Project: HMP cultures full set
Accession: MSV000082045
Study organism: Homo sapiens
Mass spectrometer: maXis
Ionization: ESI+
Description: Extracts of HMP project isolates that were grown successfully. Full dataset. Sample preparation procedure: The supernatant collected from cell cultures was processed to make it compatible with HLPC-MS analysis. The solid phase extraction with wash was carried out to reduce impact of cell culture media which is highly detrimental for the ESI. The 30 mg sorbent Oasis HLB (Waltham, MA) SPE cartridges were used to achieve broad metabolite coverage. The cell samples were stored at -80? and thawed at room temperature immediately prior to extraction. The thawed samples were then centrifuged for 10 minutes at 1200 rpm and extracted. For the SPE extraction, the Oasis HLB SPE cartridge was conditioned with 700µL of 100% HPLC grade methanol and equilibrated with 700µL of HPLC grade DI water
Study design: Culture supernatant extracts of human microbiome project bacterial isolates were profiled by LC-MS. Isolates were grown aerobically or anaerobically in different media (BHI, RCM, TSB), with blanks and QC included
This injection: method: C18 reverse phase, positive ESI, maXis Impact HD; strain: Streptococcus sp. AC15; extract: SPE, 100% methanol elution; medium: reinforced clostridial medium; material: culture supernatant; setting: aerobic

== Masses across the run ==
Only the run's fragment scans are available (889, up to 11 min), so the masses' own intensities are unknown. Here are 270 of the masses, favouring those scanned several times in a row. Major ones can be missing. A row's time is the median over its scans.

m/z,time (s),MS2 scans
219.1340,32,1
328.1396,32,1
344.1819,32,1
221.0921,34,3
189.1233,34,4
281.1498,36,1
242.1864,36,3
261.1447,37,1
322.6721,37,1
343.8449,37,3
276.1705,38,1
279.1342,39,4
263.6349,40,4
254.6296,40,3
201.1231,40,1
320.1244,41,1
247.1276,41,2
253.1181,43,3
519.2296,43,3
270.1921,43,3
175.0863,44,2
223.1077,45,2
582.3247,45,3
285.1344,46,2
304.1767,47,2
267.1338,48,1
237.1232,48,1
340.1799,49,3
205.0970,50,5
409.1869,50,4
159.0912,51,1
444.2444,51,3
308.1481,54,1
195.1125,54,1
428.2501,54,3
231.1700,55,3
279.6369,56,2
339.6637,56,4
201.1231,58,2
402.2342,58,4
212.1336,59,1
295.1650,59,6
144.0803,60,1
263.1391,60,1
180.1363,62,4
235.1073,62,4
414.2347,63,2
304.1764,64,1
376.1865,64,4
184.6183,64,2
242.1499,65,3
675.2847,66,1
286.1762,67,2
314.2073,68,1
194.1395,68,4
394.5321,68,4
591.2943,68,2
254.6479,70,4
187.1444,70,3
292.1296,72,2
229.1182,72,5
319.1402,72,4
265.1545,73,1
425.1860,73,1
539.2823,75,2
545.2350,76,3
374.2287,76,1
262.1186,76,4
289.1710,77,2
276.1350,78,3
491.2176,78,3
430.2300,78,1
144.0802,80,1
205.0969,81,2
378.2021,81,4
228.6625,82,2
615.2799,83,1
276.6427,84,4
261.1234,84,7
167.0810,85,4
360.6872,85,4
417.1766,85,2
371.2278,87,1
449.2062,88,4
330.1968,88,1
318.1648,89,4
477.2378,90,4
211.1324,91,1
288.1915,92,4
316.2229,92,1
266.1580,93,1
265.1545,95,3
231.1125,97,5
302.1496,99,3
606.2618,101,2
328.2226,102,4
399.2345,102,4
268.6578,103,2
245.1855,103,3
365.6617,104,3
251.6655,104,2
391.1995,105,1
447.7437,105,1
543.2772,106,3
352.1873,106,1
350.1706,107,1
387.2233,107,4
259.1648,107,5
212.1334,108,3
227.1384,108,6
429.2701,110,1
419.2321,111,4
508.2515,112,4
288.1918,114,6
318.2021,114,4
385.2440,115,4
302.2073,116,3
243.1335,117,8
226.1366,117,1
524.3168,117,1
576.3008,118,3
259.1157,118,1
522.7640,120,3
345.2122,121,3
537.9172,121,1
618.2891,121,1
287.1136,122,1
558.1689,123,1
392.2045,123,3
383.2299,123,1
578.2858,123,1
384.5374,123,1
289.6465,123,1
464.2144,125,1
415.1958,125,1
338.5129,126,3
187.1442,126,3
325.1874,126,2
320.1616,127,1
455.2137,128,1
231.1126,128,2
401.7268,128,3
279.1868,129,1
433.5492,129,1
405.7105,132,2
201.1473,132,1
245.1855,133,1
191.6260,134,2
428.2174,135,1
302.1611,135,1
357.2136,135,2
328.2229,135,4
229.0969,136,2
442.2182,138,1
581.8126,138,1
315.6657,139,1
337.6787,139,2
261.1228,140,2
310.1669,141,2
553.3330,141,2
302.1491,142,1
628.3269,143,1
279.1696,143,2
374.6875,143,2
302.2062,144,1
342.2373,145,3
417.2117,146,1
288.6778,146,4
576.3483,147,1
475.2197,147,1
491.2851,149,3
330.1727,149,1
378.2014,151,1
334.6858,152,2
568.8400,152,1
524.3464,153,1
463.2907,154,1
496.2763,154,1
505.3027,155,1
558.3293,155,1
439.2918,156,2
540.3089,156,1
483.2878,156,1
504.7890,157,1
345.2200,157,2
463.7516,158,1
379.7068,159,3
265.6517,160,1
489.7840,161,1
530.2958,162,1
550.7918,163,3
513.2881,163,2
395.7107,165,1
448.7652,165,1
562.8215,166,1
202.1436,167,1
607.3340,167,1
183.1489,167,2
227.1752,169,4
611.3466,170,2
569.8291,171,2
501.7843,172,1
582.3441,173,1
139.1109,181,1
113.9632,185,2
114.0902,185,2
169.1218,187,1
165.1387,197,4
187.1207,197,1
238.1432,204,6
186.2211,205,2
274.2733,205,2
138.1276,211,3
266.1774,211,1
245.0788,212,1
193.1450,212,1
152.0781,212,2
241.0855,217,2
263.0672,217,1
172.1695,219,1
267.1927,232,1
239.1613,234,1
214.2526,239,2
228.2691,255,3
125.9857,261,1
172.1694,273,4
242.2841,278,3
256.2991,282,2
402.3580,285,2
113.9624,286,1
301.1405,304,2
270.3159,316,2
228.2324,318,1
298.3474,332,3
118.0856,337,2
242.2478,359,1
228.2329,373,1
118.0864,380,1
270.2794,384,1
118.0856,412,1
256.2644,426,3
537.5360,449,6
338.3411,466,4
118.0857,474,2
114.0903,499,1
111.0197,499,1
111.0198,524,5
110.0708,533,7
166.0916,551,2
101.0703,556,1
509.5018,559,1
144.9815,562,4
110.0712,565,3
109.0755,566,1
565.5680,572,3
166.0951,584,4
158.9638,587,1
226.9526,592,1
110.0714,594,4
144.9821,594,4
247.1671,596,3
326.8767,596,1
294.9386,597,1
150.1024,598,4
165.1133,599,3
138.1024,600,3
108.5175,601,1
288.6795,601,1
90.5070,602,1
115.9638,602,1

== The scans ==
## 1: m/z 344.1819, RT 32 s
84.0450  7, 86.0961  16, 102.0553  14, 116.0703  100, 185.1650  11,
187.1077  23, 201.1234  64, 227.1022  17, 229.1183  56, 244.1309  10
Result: [M+H]+ of C15H25N3O6; a weak lead is Val-Glu-Pro, CC(C)C(N)C(=O)NC(CCC(=O)O)C(=O)N1CCCC1C(=O)O or something close to it. Class: Carboxylic acids and derivatives.
Assigned peaks:
  m/z 229.1183 C10H17N2O4+
  m/z 227.1022 C10H15N2O4+
  m/z 201.1234 C9H17N2O3+
  m/z 187.1077 C8H15N2O3+
  m/z 185.1650 C10H21N2O+
  m/z 116.0703 C5H10NO2+
  m/z 102.0553 C4H8NO2+
  m/z 86.0961 C5H12N+
  m/z 84.0450 C4H6NO+

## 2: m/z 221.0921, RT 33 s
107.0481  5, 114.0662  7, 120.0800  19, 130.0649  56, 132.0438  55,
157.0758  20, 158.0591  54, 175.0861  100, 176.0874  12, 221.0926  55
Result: [M+H]+ of C11H12N2O3; best candidate, uncertain: Oxindolylalanine, NC(CC1C(=O)Nc2ccccc21)C(=O)O.
Assigned peaks:
  m/z 221.0926 C11H13N2O3+ precursor
  m/z 175.0861 C10H11N2O+ (loss of CH2O2)
  m/z 158.0591 C10H8NO+ (loss of CH5NO2)
  m/z 157.0758 C10H9N2+ (loss of CH2O2 + H2O)
  m/z 132.0438 C8H6NO+ (loss of C3H7NO2)
  m/z 130.0649 C9H8N+ (loss of C2H5NO3)
  m/z 107.0481 C7H7O+
Possible structures for C11H12N2O3 [M+H]+ (probability):
  Oxindolylalanine, NC(CC1C(=O)Nc2ccccc21)C(=O)O: 52%
  2-(3-amino-2-oxo-3,4-dihydro-1H-quinolin-4-yl)acetic acid, NC1C(=O)Nc2ccccc2C1CC(=O)O: 4%
  something else: 44%

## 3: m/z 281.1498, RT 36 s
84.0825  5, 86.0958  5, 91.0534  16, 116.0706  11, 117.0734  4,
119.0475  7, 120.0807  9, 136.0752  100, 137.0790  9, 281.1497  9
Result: [M+H]+ of C14H20N2O4. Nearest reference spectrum Tyrosyl-Valine, CC(C)C(NC(=O)C(N)Cc1ccc(O)cc1)C(=O)O; the fit is partial, so an isomer is as likely.
Assigned peaks:
  m/z 281.1497 C14H21N2O4+ precursor
  m/z 136.0752 C8H10NO+
  m/z 119.0475 C8H7O+
  m/z 116.0706 C5H10NO2+
  m/z 91.0534 C7H7+
  m/z 86.0958 C5H12N+

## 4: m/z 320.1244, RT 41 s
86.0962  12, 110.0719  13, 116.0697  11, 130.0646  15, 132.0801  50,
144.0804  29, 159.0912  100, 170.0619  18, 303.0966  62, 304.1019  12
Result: Likely Tryptophyl-Aspartate, NC(Cc1c[nH]c2ccccc12)C(=O)NC(CC(=O)O)C(=O)O or a close isomer (C15H17N3O5, [M+H]+).
Assigned peaks:
  m/z 303.0966 C15H15N2O5+ (loss of NH3)
  m/z 159.0912 C10H11N2+
  m/z 144.0804 C10H10N+
  m/z 132.0801 C9H10N+
  m/z 130.0646 C9H8N+
  m/z 116.0697 C5H10NO2+
  m/z 86.0962 C5H12N+

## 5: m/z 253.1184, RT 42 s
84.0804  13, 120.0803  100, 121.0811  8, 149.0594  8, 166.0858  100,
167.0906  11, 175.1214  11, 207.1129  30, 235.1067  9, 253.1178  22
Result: [M+H]+ of C12H16N2O4. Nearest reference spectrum Ser-phe, NC(CO)C(=O)NC(Cc1ccccc1)C(=O)O; the fit is partial, so an isomer is as likely.
Assigned peaks:
  m/z 253.1178 C12H17N2O4+ precursor
  m/z 235.1067 C12H15N2O3+ (loss of H2O)
  m/z 207.1129 C11H15N2O2+ (loss of CH2O2)
  m/z 166.0858 C9H12NO2+ (loss of C3H5NO2)
  m/z 149.0594 C9H9O2+
  m/z 84.0804 C5H10N+

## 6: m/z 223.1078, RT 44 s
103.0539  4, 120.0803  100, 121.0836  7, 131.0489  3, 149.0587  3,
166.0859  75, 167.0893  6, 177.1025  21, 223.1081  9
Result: Putatively Glycyl-L-phenylalanine (C11H14N2O3, [M+H]+): NCC(=O)NC(Cc1ccccc1)C(=O)O Stereochemistry is not determined.
Assigned peaks:
  m/z 223.1081 C11H15N2O3+ precursor
  m/z 177.1025 C10H13N2O+ (loss of CH2O2)
  m/z 166.0859 C9H12NO2+ (piece *NC(Cc1ccccc1)C(=O)O)
  m/z 149.0587 C9H9O2+ (piece *C(Cc1ccccc1)C(=O)O)
  m/z 131.0489 C9H7O+ (loss of C2H8N2O2)
  m/z 103.0539 C8H7+

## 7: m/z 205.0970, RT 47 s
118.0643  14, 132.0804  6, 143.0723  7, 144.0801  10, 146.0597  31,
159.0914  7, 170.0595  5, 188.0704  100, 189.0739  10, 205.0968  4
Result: C11H12N2O2, seen as [M+H]+. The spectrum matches Tryptophan, NC(Cc1c[nH]c2ccccc12)C(=O)O (MSI level 2). The isomer O=C(O)CNCc1c[nH]c2ccccc12 fits about as well.
Assigned peaks:
  m/z 205.0968 C11H13N2O2+ precursor
  m/z 188.0704 C11H10NO2+ (loss of NH3)
  m/z 170.0595 C11H8NO+ (loss of H2O + NH3)
  m/z 159.0914 C10H11N2+ (loss of CH2O2)
  m/z 146.0597 C9H8NO+ (loss of C2H5NO)
  m/z 144.0801 C10H10N+ (loss of CH3NO2)
  m/z 132.0804 C9H10N+ (loss of C2H3NO2)
  m/z 118.0643 C8H8N+ (loss of C3H5NO2)

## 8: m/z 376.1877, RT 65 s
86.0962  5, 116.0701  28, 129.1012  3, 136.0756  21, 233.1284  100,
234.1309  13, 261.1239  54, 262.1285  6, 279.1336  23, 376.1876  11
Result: Likely Pro-Tyr-Pro, O=C(NC(Cc1ccc(O)cc1)C(=O)N1CCCC1C(=O)O)C1CCCN1 or a close isomer (C19H25N3O5, [M+H]+).
Assigned peaks:
  m/z 376.1876 C19H26N3O5+ precursor
  m/z 279.1336 C14H19N2O4+ (loss of C5H7NO)
  m/z 261.1239 C14H17N2O3+
  m/z 233.1284 C13H17N2O2+
  m/z 136.0756 C8H10NO+
  m/z 116.0701 C5H10NO2+
  m/z 86.0962 C5H12N+

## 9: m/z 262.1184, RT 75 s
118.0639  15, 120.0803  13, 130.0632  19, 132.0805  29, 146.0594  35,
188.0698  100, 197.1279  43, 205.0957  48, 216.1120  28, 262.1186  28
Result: [M+H]+ of C13H15N3O3; a weak lead is Glycyl-tryptophan, NCC(=O)NC(Cc1c[nH]c2ccccc12)C(=O)O or something close to it.
Assigned peaks:
  m/z 262.1186 C13H16N3O3+ precursor
  m/z 216.1120 C12H14N3O+ (loss of CH2O2)
  m/z 205.0957 C11H13N2O2+ (loss of C2H3NO)
  m/z 188.0698 C11H10NO2+ (loss of C2H6N2O)
  m/z 146.0594 C9H8NO+
  m/z 132.0805 C9H10N+
  m/z 118.0639 C8H8N+

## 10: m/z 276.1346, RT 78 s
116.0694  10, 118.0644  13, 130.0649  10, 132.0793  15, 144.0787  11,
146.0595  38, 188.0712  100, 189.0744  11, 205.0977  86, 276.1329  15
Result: Likely Alanyl-tryptophan, CC(N)C(=O)NC(Cc1c[nH]c2ccccc12)C(=O)O or a close isomer (C14H17N3O3, [M+H]+).
Assigned peaks:
  m/z 276.1329 C14H18N3O3+ precursor
  m/z 205.0977 C11H13N2O2+ (loss of C3H5NO)
  m/z 188.0712 C11H10NO2+ (loss of C3H8N2O)
  m/z 146.0595 C9H8NO+
  m/z 132.0793 C9H10N+
  m/z 130.0649 C9H8N+
  m/z 118.0644 C8H8N+
  m/z 116.0694 C5H10NO2+

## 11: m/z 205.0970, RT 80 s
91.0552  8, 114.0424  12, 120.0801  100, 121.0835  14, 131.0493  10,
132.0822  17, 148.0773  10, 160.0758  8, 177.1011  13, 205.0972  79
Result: [M+H]+ of C11H12N2O2; a weak lead is O=C1CNC(=O)C(Cc2ccccc2)N1 or something close to it. Class: Carboxylic acids and derivatives.
Assigned peaks:
  m/z 205.0972 C11H13N2O2+ precursor
  m/z 177.1011 C10H13N2O+ (loss of CO)
  m/z 160.0758 C10H10NO+ (loss of CH3NO)
  m/z 131.0493 C9H7O+ (loss of C2H6N2O)

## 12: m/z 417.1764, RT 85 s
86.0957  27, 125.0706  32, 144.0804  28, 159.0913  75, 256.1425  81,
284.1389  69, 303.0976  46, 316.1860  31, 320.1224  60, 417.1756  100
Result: Likely O=C(O)CC(NC(=O)C(Cc1c[nH]c2ccccc12)NC(=O)C1CCCN1)C(=O)O or a close isomer (C20H24N4O6, [M+H]+).
Assigned peaks:
  m/z 417.1756 C20H25N4O6+ precursor
  m/z 320.1224 C15H18N3O5+ (loss of C5H7NO)
  m/z 316.1860 C17H24N4O2+•
  m/z 303.0976 C15H15N2O5+
  m/z 284.1389 C16H18N3O2+
  m/z 256.1425 C15H18N3O+
  m/z 159.0913 C10H11N2+
  m/z 144.0804 C10H10N+
  m/z 125.0706 C6H9N2O+
  m/z 86.0957 C5H12N+

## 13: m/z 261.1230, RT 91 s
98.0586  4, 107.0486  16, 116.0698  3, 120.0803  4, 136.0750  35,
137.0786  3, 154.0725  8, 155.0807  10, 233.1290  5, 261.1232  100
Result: C14H16N2O3, [M+H]+: cyclo(tyrosyl-prolyl) or an isomer (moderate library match). O=C1C(Cc2ccc(O)cc2)N=C(O)C2CCCN12.
Assigned peaks:
  m/z 261.1232 C14H17N2O3+ precursor
  m/z 233.1290 C13H17N2O2+ (loss of CO)
  m/z 155.0807 C7H11N2O2+
  m/z 154.0725 C7H10N2O2+•
  m/z 136.0750 C8H10NO+
  m/z 107.0486 C7H7O+
  m/z 98.0586 C5H8NO+

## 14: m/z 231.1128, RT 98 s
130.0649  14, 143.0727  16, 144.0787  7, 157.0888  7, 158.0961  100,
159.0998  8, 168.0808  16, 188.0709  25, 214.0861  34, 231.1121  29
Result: Neutral formula C13H14N2O2 ([M+H]+); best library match Tetrahydroharman-3-carboxylic acid, SMILES CC1NC(C(=O)O)Cc2c1[nH]c1ccccc21.
Assigned peaks:
  m/z 231.1121 C13H15N2O2+ precursor
  m/z 214.0861 C13H12NO2+ (loss of NH3)
  m/z 188.0709 C11H10NO2+ (loss of C2H5N)
  m/z 168.0808 C12H10N+ (loss of CH5NO2)
  m/z 158.0961 C11H12N+ (loss of C2H3NO2)
  m/z 143.0727 C10H9N+•
  m/z 130.0649 C9H8N+ indolylmethyl (quinolinium)

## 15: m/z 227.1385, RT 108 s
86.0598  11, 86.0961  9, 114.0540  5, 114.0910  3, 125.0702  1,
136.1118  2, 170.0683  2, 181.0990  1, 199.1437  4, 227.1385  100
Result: [M+H]+, C11H18N2O3, CC(C)CC1NC(=O)C2CC(O)CN2C1=O, cyclo(L-Leu-L-4-Hyp) [level 2] Regioisomers cannot be ruled out by MS2.
Assigned peaks:
  m/z 227.1385 C11H19N2O3+ precursor
  m/z 199.1437 C10H19N2O2+ (loss of CO)
  m/z 136.1118 C9H14N+ (loss of C2H5NO3)
  m/z 114.0910 C6H12NO+
  m/z 114.0540 C5H8NO2+
  m/z 86.0961 C5H12N+
  m/z 86.0598 C4H8NO+

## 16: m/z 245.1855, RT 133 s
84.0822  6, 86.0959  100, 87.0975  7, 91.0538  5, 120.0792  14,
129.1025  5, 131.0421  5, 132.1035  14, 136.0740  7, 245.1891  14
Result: [M+H]+ of C12H24N2O3; a weak lead is Leucylleucine, CC(C)CC(N)C(=O)NC(CC(C)C)C(=O)O or something close to it. A better scan would help confirm this.
Assigned peaks:
  m/z 91.0538 C7H7+
  m/z 86.0959 C5H12N+
Possible structures for C12H24N2O3 [M+H]+ (probability):
  Leucylleucine, CC(C)CC(N)C(=O)NC(CC(C)C)C(=O)O: 35%
  H-Leu-Ile-OH, CCC(C)C(NC(=O)C(N)CC(C)C)C(=O)O: 4%
  something else: 61%

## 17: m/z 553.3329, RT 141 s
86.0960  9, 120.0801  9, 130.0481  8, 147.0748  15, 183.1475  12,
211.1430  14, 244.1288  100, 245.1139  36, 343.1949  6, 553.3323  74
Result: [M+H]+ of C26H44N6O7; a weak lead is CC(C)CC(N)C(=O)N1CCCC1C(=O)NC(C(=O)N1CCCC1C(=O)NC(CCC(N)=O)C(=O)O)C(C)C or something close to it.
Assigned peaks:
  m/z 553.3323 C26H45N6O7+ precursor
  m/z 244.1288 C10H18N3O4+
  m/z 211.1430 C11H19N2O2+
  m/z 183.1475 C10H19N2O+
  m/z 86.0960 C5H12N+

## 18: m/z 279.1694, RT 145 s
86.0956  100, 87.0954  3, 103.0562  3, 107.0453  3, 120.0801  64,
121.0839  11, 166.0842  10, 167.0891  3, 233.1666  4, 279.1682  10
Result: Likely H-Ile-Phe, CCC(C)C(N)C(=O)NC(Cc1ccccc1)C(=O)O or a close isomer (C15H22N2O3, [M+H]+).
Assigned peaks:
  m/z 279.1682 C15H23N2O3+ precursor
  m/z 86.0956 C5H12N+
Possible structures for C15H22N2O3 [M+H]+ (probability):
  H-Ile-Phe, CCC(C)C(N)C(=O)NC(Cc1ccccc1)C(=O)O: 34%
  H-Leu-Phe-OH, CC(C)CC(N)C(=O)NC(Cc1ccccc1)C(=O)O: 22%
  something else: 44%

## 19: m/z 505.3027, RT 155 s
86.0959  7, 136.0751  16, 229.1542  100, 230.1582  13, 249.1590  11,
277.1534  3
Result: [M+H]+ of C26H40N4O6; a weak lead is CCC(C)C(NC(=O)C1CCCN1C(=O)C(NC(=O)C(N)Cc1ccc(O)cc1)C(C)CC)C(=O)O or something close to it. Class: Polypeptides.
Assigned peaks:
  m/z 249.1590 C14H21N2O2+
  m/z 229.1542 C11H21N2O3+
  m/z 136.0751 C8H10NO+
  m/z 86.0959 C5H12N+
Possible structures for C26H40N4O6 [M+H]+ (probability):
  CCC(C)C(NC(=O)C1CCCN1C(=O)C(NC(=O)C(N)Cc1ccc(O)cc1)C(C)CC)C(=O)O: 38%
  CCC(C)C(NC(=O)C1CCCN1C(=O)C(CC(C)C)NC(=O)C(N)Cc1ccc(O)cc1)C(=O)O (in silico): 3%
  CCC(C)C(NC(=O)C(N)Cc1ccc(O)cc1)C(=O)N1CCCC1C(=O)NC(CC(C)C)C(=O)O (in silico): 3%
  something else: 56%

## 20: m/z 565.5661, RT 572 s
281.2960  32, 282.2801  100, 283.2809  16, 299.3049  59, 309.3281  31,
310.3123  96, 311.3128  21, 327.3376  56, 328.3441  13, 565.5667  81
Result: Likely N-[2-(hexadecanoylamino)ethyl]octadecanamide, CCCCCCCCCCCCCCCCCC(=O)NCCNC(=O)CCCCCCCCCCCCCCC or a close isomer (C36H72N2O2, [M+H]+).
Assigned peaks:
  m/z 565.5667 C36H73N2O2+ precursor
  m/z 327.3376 C20H43N2O+
  m/z 299.3049 C18H39N2O+
  m/z 282.2801 C18H36NO+
  m/z 281.2960 C18H37N2+

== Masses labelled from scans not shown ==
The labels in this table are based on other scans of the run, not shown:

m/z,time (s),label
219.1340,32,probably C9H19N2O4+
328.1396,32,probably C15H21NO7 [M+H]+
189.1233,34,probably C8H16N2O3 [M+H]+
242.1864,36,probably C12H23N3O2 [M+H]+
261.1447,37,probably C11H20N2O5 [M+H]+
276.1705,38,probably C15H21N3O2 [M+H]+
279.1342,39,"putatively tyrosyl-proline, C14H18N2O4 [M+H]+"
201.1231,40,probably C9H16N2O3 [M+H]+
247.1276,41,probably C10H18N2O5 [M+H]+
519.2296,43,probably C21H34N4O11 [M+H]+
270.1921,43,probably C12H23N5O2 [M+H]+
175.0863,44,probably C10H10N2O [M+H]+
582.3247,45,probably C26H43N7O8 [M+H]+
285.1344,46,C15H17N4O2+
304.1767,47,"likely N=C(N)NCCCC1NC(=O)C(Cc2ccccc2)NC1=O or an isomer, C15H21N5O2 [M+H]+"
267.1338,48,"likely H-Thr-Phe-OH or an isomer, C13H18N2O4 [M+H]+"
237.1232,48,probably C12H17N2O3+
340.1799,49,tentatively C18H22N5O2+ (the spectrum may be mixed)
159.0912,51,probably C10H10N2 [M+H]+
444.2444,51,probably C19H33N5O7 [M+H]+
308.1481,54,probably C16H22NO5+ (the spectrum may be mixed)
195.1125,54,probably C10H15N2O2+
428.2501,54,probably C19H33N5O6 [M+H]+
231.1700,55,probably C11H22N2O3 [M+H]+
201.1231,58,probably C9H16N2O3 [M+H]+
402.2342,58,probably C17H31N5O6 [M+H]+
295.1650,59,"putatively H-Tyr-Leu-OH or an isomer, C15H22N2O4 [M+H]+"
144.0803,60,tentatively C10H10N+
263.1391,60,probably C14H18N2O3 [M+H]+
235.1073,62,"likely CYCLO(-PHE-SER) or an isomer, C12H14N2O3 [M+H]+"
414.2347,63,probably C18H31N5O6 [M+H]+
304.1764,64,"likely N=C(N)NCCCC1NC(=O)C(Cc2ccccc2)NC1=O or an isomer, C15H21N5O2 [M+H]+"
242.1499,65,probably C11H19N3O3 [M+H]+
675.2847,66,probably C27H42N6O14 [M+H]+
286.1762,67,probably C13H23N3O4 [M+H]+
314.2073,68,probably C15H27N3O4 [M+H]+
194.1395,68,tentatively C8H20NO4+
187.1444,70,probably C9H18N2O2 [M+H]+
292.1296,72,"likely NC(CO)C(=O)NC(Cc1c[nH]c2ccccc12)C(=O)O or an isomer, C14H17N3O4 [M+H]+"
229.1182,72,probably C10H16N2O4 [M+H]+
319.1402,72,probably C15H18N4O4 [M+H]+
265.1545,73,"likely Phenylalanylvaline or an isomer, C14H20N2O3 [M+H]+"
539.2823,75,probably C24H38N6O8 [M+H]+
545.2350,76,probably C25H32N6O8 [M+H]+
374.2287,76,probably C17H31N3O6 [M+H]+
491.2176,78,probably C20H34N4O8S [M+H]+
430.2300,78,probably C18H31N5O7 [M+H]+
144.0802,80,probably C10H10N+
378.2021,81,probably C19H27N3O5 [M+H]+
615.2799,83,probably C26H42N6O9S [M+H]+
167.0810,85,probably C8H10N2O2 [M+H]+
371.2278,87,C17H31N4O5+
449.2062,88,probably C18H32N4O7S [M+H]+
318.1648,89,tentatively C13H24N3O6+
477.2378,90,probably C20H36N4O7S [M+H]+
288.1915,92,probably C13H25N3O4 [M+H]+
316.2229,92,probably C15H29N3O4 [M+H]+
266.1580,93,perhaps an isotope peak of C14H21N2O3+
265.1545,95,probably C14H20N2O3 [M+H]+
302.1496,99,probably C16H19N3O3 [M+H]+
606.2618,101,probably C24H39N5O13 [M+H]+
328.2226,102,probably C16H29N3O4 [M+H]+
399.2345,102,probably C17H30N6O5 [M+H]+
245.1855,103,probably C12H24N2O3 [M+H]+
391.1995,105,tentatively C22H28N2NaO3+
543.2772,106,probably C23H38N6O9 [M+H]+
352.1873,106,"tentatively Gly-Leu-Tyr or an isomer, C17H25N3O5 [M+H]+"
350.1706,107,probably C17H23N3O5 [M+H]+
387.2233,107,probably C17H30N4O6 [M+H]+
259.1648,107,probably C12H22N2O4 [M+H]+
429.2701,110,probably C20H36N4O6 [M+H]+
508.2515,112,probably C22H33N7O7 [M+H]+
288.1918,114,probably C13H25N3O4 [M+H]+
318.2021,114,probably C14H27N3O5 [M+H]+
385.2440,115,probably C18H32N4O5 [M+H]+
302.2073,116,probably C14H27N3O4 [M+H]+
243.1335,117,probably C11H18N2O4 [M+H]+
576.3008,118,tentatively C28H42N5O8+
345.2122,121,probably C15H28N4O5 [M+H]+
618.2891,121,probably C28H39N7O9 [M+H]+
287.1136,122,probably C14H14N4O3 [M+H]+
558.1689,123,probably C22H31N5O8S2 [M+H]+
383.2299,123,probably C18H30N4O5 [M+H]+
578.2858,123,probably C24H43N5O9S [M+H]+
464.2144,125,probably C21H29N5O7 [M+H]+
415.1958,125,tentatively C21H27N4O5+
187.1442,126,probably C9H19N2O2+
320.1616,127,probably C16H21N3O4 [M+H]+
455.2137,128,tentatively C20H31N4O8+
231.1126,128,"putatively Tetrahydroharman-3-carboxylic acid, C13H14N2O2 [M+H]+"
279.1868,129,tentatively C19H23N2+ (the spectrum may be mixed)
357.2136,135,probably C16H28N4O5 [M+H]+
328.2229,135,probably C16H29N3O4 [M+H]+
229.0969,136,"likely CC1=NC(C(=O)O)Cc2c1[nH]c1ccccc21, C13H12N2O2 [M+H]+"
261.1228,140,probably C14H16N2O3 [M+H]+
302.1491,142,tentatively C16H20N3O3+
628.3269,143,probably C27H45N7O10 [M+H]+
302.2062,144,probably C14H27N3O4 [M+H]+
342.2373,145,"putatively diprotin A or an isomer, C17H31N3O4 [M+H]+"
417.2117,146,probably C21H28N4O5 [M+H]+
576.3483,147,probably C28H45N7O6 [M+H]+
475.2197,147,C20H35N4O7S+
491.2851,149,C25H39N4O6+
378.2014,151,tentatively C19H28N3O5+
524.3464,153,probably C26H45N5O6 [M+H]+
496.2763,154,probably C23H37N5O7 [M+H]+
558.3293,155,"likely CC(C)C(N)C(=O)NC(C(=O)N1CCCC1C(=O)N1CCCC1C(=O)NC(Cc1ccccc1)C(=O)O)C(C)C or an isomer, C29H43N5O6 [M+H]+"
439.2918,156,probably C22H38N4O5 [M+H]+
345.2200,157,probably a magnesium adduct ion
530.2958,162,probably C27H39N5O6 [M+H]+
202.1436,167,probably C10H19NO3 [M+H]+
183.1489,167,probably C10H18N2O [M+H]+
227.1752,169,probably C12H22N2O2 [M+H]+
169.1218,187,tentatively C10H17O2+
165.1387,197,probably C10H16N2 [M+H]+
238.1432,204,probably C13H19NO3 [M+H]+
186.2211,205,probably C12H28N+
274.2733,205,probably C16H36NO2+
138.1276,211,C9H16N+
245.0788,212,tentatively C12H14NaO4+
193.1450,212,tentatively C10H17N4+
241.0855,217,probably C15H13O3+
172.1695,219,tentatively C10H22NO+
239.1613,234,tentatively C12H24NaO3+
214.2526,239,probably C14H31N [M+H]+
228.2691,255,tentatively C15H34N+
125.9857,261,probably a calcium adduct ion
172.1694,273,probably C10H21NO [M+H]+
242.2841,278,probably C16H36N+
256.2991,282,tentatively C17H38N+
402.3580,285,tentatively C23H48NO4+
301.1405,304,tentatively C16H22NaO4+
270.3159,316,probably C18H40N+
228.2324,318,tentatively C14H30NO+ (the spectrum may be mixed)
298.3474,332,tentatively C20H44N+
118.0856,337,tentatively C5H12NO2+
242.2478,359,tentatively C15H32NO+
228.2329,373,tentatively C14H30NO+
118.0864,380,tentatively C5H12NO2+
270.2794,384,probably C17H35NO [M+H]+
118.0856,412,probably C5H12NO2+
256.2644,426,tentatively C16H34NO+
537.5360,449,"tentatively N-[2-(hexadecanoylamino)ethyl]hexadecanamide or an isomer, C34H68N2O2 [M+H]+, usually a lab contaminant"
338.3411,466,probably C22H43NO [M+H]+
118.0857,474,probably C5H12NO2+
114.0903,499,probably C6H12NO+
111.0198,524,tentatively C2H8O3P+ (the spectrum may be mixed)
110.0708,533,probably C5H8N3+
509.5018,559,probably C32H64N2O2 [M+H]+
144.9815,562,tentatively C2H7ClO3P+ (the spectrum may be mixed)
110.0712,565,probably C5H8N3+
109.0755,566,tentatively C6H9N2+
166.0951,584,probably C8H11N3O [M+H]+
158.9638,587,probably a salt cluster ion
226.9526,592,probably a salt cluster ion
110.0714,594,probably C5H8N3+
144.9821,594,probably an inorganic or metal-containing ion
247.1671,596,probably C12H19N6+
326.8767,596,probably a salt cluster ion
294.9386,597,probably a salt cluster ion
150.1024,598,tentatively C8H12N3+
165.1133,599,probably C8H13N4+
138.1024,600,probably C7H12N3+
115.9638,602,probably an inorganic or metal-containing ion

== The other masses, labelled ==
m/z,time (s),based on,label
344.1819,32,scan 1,"tentatively Val-Glu-Pro or an isomer, C15H25N3O6 [M+H]+"
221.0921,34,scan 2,"tentatively Oxindolylalanine, C11H12N2O3 [M+H]+"
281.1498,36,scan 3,"tentatively Tyrosyl-Valine or an isomer, C14H20N2O4 [M+H]+"
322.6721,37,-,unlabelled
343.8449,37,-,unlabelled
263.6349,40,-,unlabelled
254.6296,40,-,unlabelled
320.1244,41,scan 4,"likely Tryptophyl-Aspartate or an isomer, C15H17N3O5 [M+H]+"
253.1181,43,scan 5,"tentatively Ser-phe or an isomer, C12H16N2O4 [M+H]+"
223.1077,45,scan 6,"putatively Glycyl-L-phenylalanine, C11H14N2O3 [M+H]+"
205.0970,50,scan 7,"putatively Tryptophan or an isomer, C11H12N2O2 [M+H]+"
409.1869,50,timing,probably [2M+H]+ of the molecule that gives 205.0970 (putatively Tryptophan or an isomer)
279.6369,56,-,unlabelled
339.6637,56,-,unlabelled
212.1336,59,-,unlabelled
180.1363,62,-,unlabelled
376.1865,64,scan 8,"likely Pro-Tyr-Pro or an isomer, C19H25N3O5 [M+H]+"
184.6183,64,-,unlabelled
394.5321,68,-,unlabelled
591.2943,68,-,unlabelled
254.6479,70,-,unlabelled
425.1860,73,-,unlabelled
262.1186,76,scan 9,"tentatively Glycyl-tryptophan or an isomer, C13H15N3O3 [M+H]+"
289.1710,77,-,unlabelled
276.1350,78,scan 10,"likely Alanyl-tryptophan or an isomer, C14H17N3O3 [M+H]+"
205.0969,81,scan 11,"tentatively O=C1CNC(=O)C(Cc2ccccc2)N1 or an isomer, C11H12N2O2 [M+H]+"
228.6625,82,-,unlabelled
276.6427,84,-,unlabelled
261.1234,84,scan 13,"tentatively cyclo(tyrosyl-prolyl) or an isomer, C14H16N2O3 [M+H]+"
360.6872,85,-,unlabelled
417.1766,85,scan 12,"likely O=C(O)CC(NC(=O)C(Cc1c[nH]c2ccccc12)NC(=O)C1CCCN1)C(=O)O or an isomer, C20H24N4O6 [M+H]+"
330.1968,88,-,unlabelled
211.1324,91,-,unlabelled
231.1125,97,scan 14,"putatively Tetrahydroharman-3-carboxylic acid, C13H14N2O2 [M+H]+"
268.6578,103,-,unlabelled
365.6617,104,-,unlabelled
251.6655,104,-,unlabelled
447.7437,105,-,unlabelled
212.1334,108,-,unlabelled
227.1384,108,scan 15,"putatively cyclo(L-Leu-L-4-Hyp) or an isomer, C11H18N2O3 [M+H]+"
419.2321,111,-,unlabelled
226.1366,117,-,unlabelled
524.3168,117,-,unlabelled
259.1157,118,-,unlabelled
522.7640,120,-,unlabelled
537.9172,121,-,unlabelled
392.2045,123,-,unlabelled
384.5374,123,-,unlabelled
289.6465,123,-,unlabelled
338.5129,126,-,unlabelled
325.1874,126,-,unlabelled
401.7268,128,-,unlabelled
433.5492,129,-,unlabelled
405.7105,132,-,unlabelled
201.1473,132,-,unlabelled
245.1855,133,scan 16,"tentatively Leucylleucine or an isomer, C12H24N2O3 [M+H]+"
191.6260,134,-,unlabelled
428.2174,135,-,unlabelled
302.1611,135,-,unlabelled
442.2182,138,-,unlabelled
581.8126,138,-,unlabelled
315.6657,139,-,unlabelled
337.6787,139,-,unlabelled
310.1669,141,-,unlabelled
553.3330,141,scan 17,"tentatively CC(C)CC(N)C(=O)N1CCCC1C(=O)NC(C(=O)N1CCCC1C(=O)NC(CCC(N)=O)C(=O)O)C(C)C or an isomer, C26H44N6O7 [M+H]+"
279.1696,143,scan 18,"likely H-Ile-Phe or an isomer, C15H22N2O3 [M+H]+"
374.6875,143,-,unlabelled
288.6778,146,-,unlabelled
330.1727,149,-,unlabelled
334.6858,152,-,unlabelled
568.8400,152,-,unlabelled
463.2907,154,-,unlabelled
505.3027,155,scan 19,"tentatively CCC(C)C(NC(=O)C1CCCN1C(=O)C(NC(=O)C(N)Cc1ccc(O)cc1)C(C)CC)C(=O)O or an isomer, C26H40N4O6 [M+H]+"
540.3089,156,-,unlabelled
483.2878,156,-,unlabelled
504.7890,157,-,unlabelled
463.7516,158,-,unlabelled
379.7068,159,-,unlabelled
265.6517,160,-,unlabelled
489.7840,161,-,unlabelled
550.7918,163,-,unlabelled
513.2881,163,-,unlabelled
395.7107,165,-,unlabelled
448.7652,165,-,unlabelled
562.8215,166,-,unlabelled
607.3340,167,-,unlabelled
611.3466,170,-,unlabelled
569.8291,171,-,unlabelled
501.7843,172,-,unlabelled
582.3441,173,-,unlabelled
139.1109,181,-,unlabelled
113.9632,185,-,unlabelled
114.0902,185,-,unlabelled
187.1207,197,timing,probably [M+Na]+ of the molecule that gives 165.1387 (C10H16N2)
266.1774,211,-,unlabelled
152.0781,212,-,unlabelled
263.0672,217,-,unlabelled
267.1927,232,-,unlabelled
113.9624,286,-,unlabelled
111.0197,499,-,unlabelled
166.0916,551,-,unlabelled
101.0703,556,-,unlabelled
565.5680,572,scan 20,"likely N-[2-(hexadecanoylamino)ethyl]octadecanamide or an isomer, C36H72N2O2 [M+H]+, usually a lab contaminant"
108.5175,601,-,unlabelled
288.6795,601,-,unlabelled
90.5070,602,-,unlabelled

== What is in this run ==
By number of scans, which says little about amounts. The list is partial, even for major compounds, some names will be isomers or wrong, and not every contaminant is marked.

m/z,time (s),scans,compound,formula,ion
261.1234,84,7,tentatively cyclo(tyrosyl-prolyl) or an isomer,C14H16N2O3,[M+H]+
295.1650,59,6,putatively H-Tyr-Leu-OH or an isomer,C15H22N2O4,[M+H]+
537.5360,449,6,"tentatively N-[2-(hexadecanoylamino)ethyl]hexadecanamide or an isomer, usually a lab contaminant",C34H68N2O2,[M+H]+
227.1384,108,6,putatively cyclo(L-Leu-L-4-Hyp) or an isomer,C11H18N2O3,[M+H]+
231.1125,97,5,putatively Tetrahydroharman-3-carboxylic acid,C13H14N2O2,[M+H]+
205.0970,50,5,putatively Tryptophan or an isomer,C11H12N2O2,[M+H]+
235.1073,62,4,likely CYCLO(-PHE-SER) or an isomer,C12H14N2O3,[M+H]+
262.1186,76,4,tentatively Glycyl-tryptophan or an isomer,C13H15N3O3,[M+H]+
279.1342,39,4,putatively tyrosyl-proline,C14H18N2O4,[M+H]+
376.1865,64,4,likely Pro-Tyr-Pro or an isomer,C19H25N3O5,[M+H]+
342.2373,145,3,putatively diprotin A or an isomer,C17H31N3O4,[M+H]+
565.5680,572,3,"likely N-[2-(hexadecanoylamino)ethyl]octadecanamide or an isomer, usually a lab contaminant",C36H72N2O2,[M+H]+
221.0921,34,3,tentatively Oxindolylalanine,C11H12N2O3,[M+H]+
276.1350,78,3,likely Alanyl-tryptophan or an isomer,C14H17N3O3,[M+H]+
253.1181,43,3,tentatively Ser-phe or an isomer,C12H16N2O4,[M+H]+
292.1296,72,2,likely NC(CO)C(=O)NC(Cc1c[nH]c2ccccc12)C(=O)O or an isomer,C14H17N3O4,[M+H]+
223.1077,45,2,putatively Glycyl-L-phenylalanine,C11H14N2O3,[M+H]+
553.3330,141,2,tentatively CC(C)CC(N)C(=O)N1CCCC1C(=O)NC(C(=O)N1CCCC1C(=O)NC(CCC(N)=O)C(=O)O)C(C)C or an isomer,C26H44N6O7,[M+H]+
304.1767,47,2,likely N=C(N)NCCCC1NC(=O)C(Cc2ccccc2)NC1=O or an isomer,C15H21N5O2,[M+H]+
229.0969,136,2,likely CC1=NC(C(=O)O)Cc2c1[nH]c1ccccc21,C13H12N2O2,[M+H]+
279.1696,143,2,likely H-Ile-Phe or an isomer,C15H22N2O3,[M+H]+
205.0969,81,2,tentatively O=C1CNC(=O)C(Cc2ccccc2)N1 or an isomer,C11H12N2O2,[M+H]+
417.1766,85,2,likely O=C(O)CC(NC(=O)C(Cc1c[nH]c2ccccc12)NC(=O)C1CCCN1)C(=O)O or an isomer,C20H24N4O6,[M+H]+
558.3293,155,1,likely CC(C)C(N)C(=O)NC(C(=O)N1CCCC1C(=O)N1CCCC1C(=O)NC(Cc1ccccc1)C(=O)O)C(C)C or an isomer,C29H43N5O6,[M+H]+
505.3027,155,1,tentatively CCC(C)C(NC(=O)C1CCCN1C(=O)C(NC(=O)C(N)Cc1ccc(O)cc1)C(C)CC)C(=O)O or an isomer,C26H40N4O6,[M+H]+
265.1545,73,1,likely Phenylalanylvaline or an isomer,C14H20N2O3,[M+H]+
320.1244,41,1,likely Tryptophyl-Aspartate or an isomer,C15H17N3O5,[M+H]+
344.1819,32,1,tentatively Val-Glu-Pro or an isomer,C15H25N3O6,[M+H]+
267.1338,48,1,likely H-Thr-Phe-OH or an isomer,C13H18N2O4,[M+H]+
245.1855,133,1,tentatively Leucylleucine or an isomer,C12H24N2O3,[M+H]+
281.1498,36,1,tentatively Tyrosyl-Valine or an isomer,C14H20N2O4,[M+H]+
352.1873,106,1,tentatively Gly-Leu-Tyr or an isomer,C17H25N3O5,[M+H]+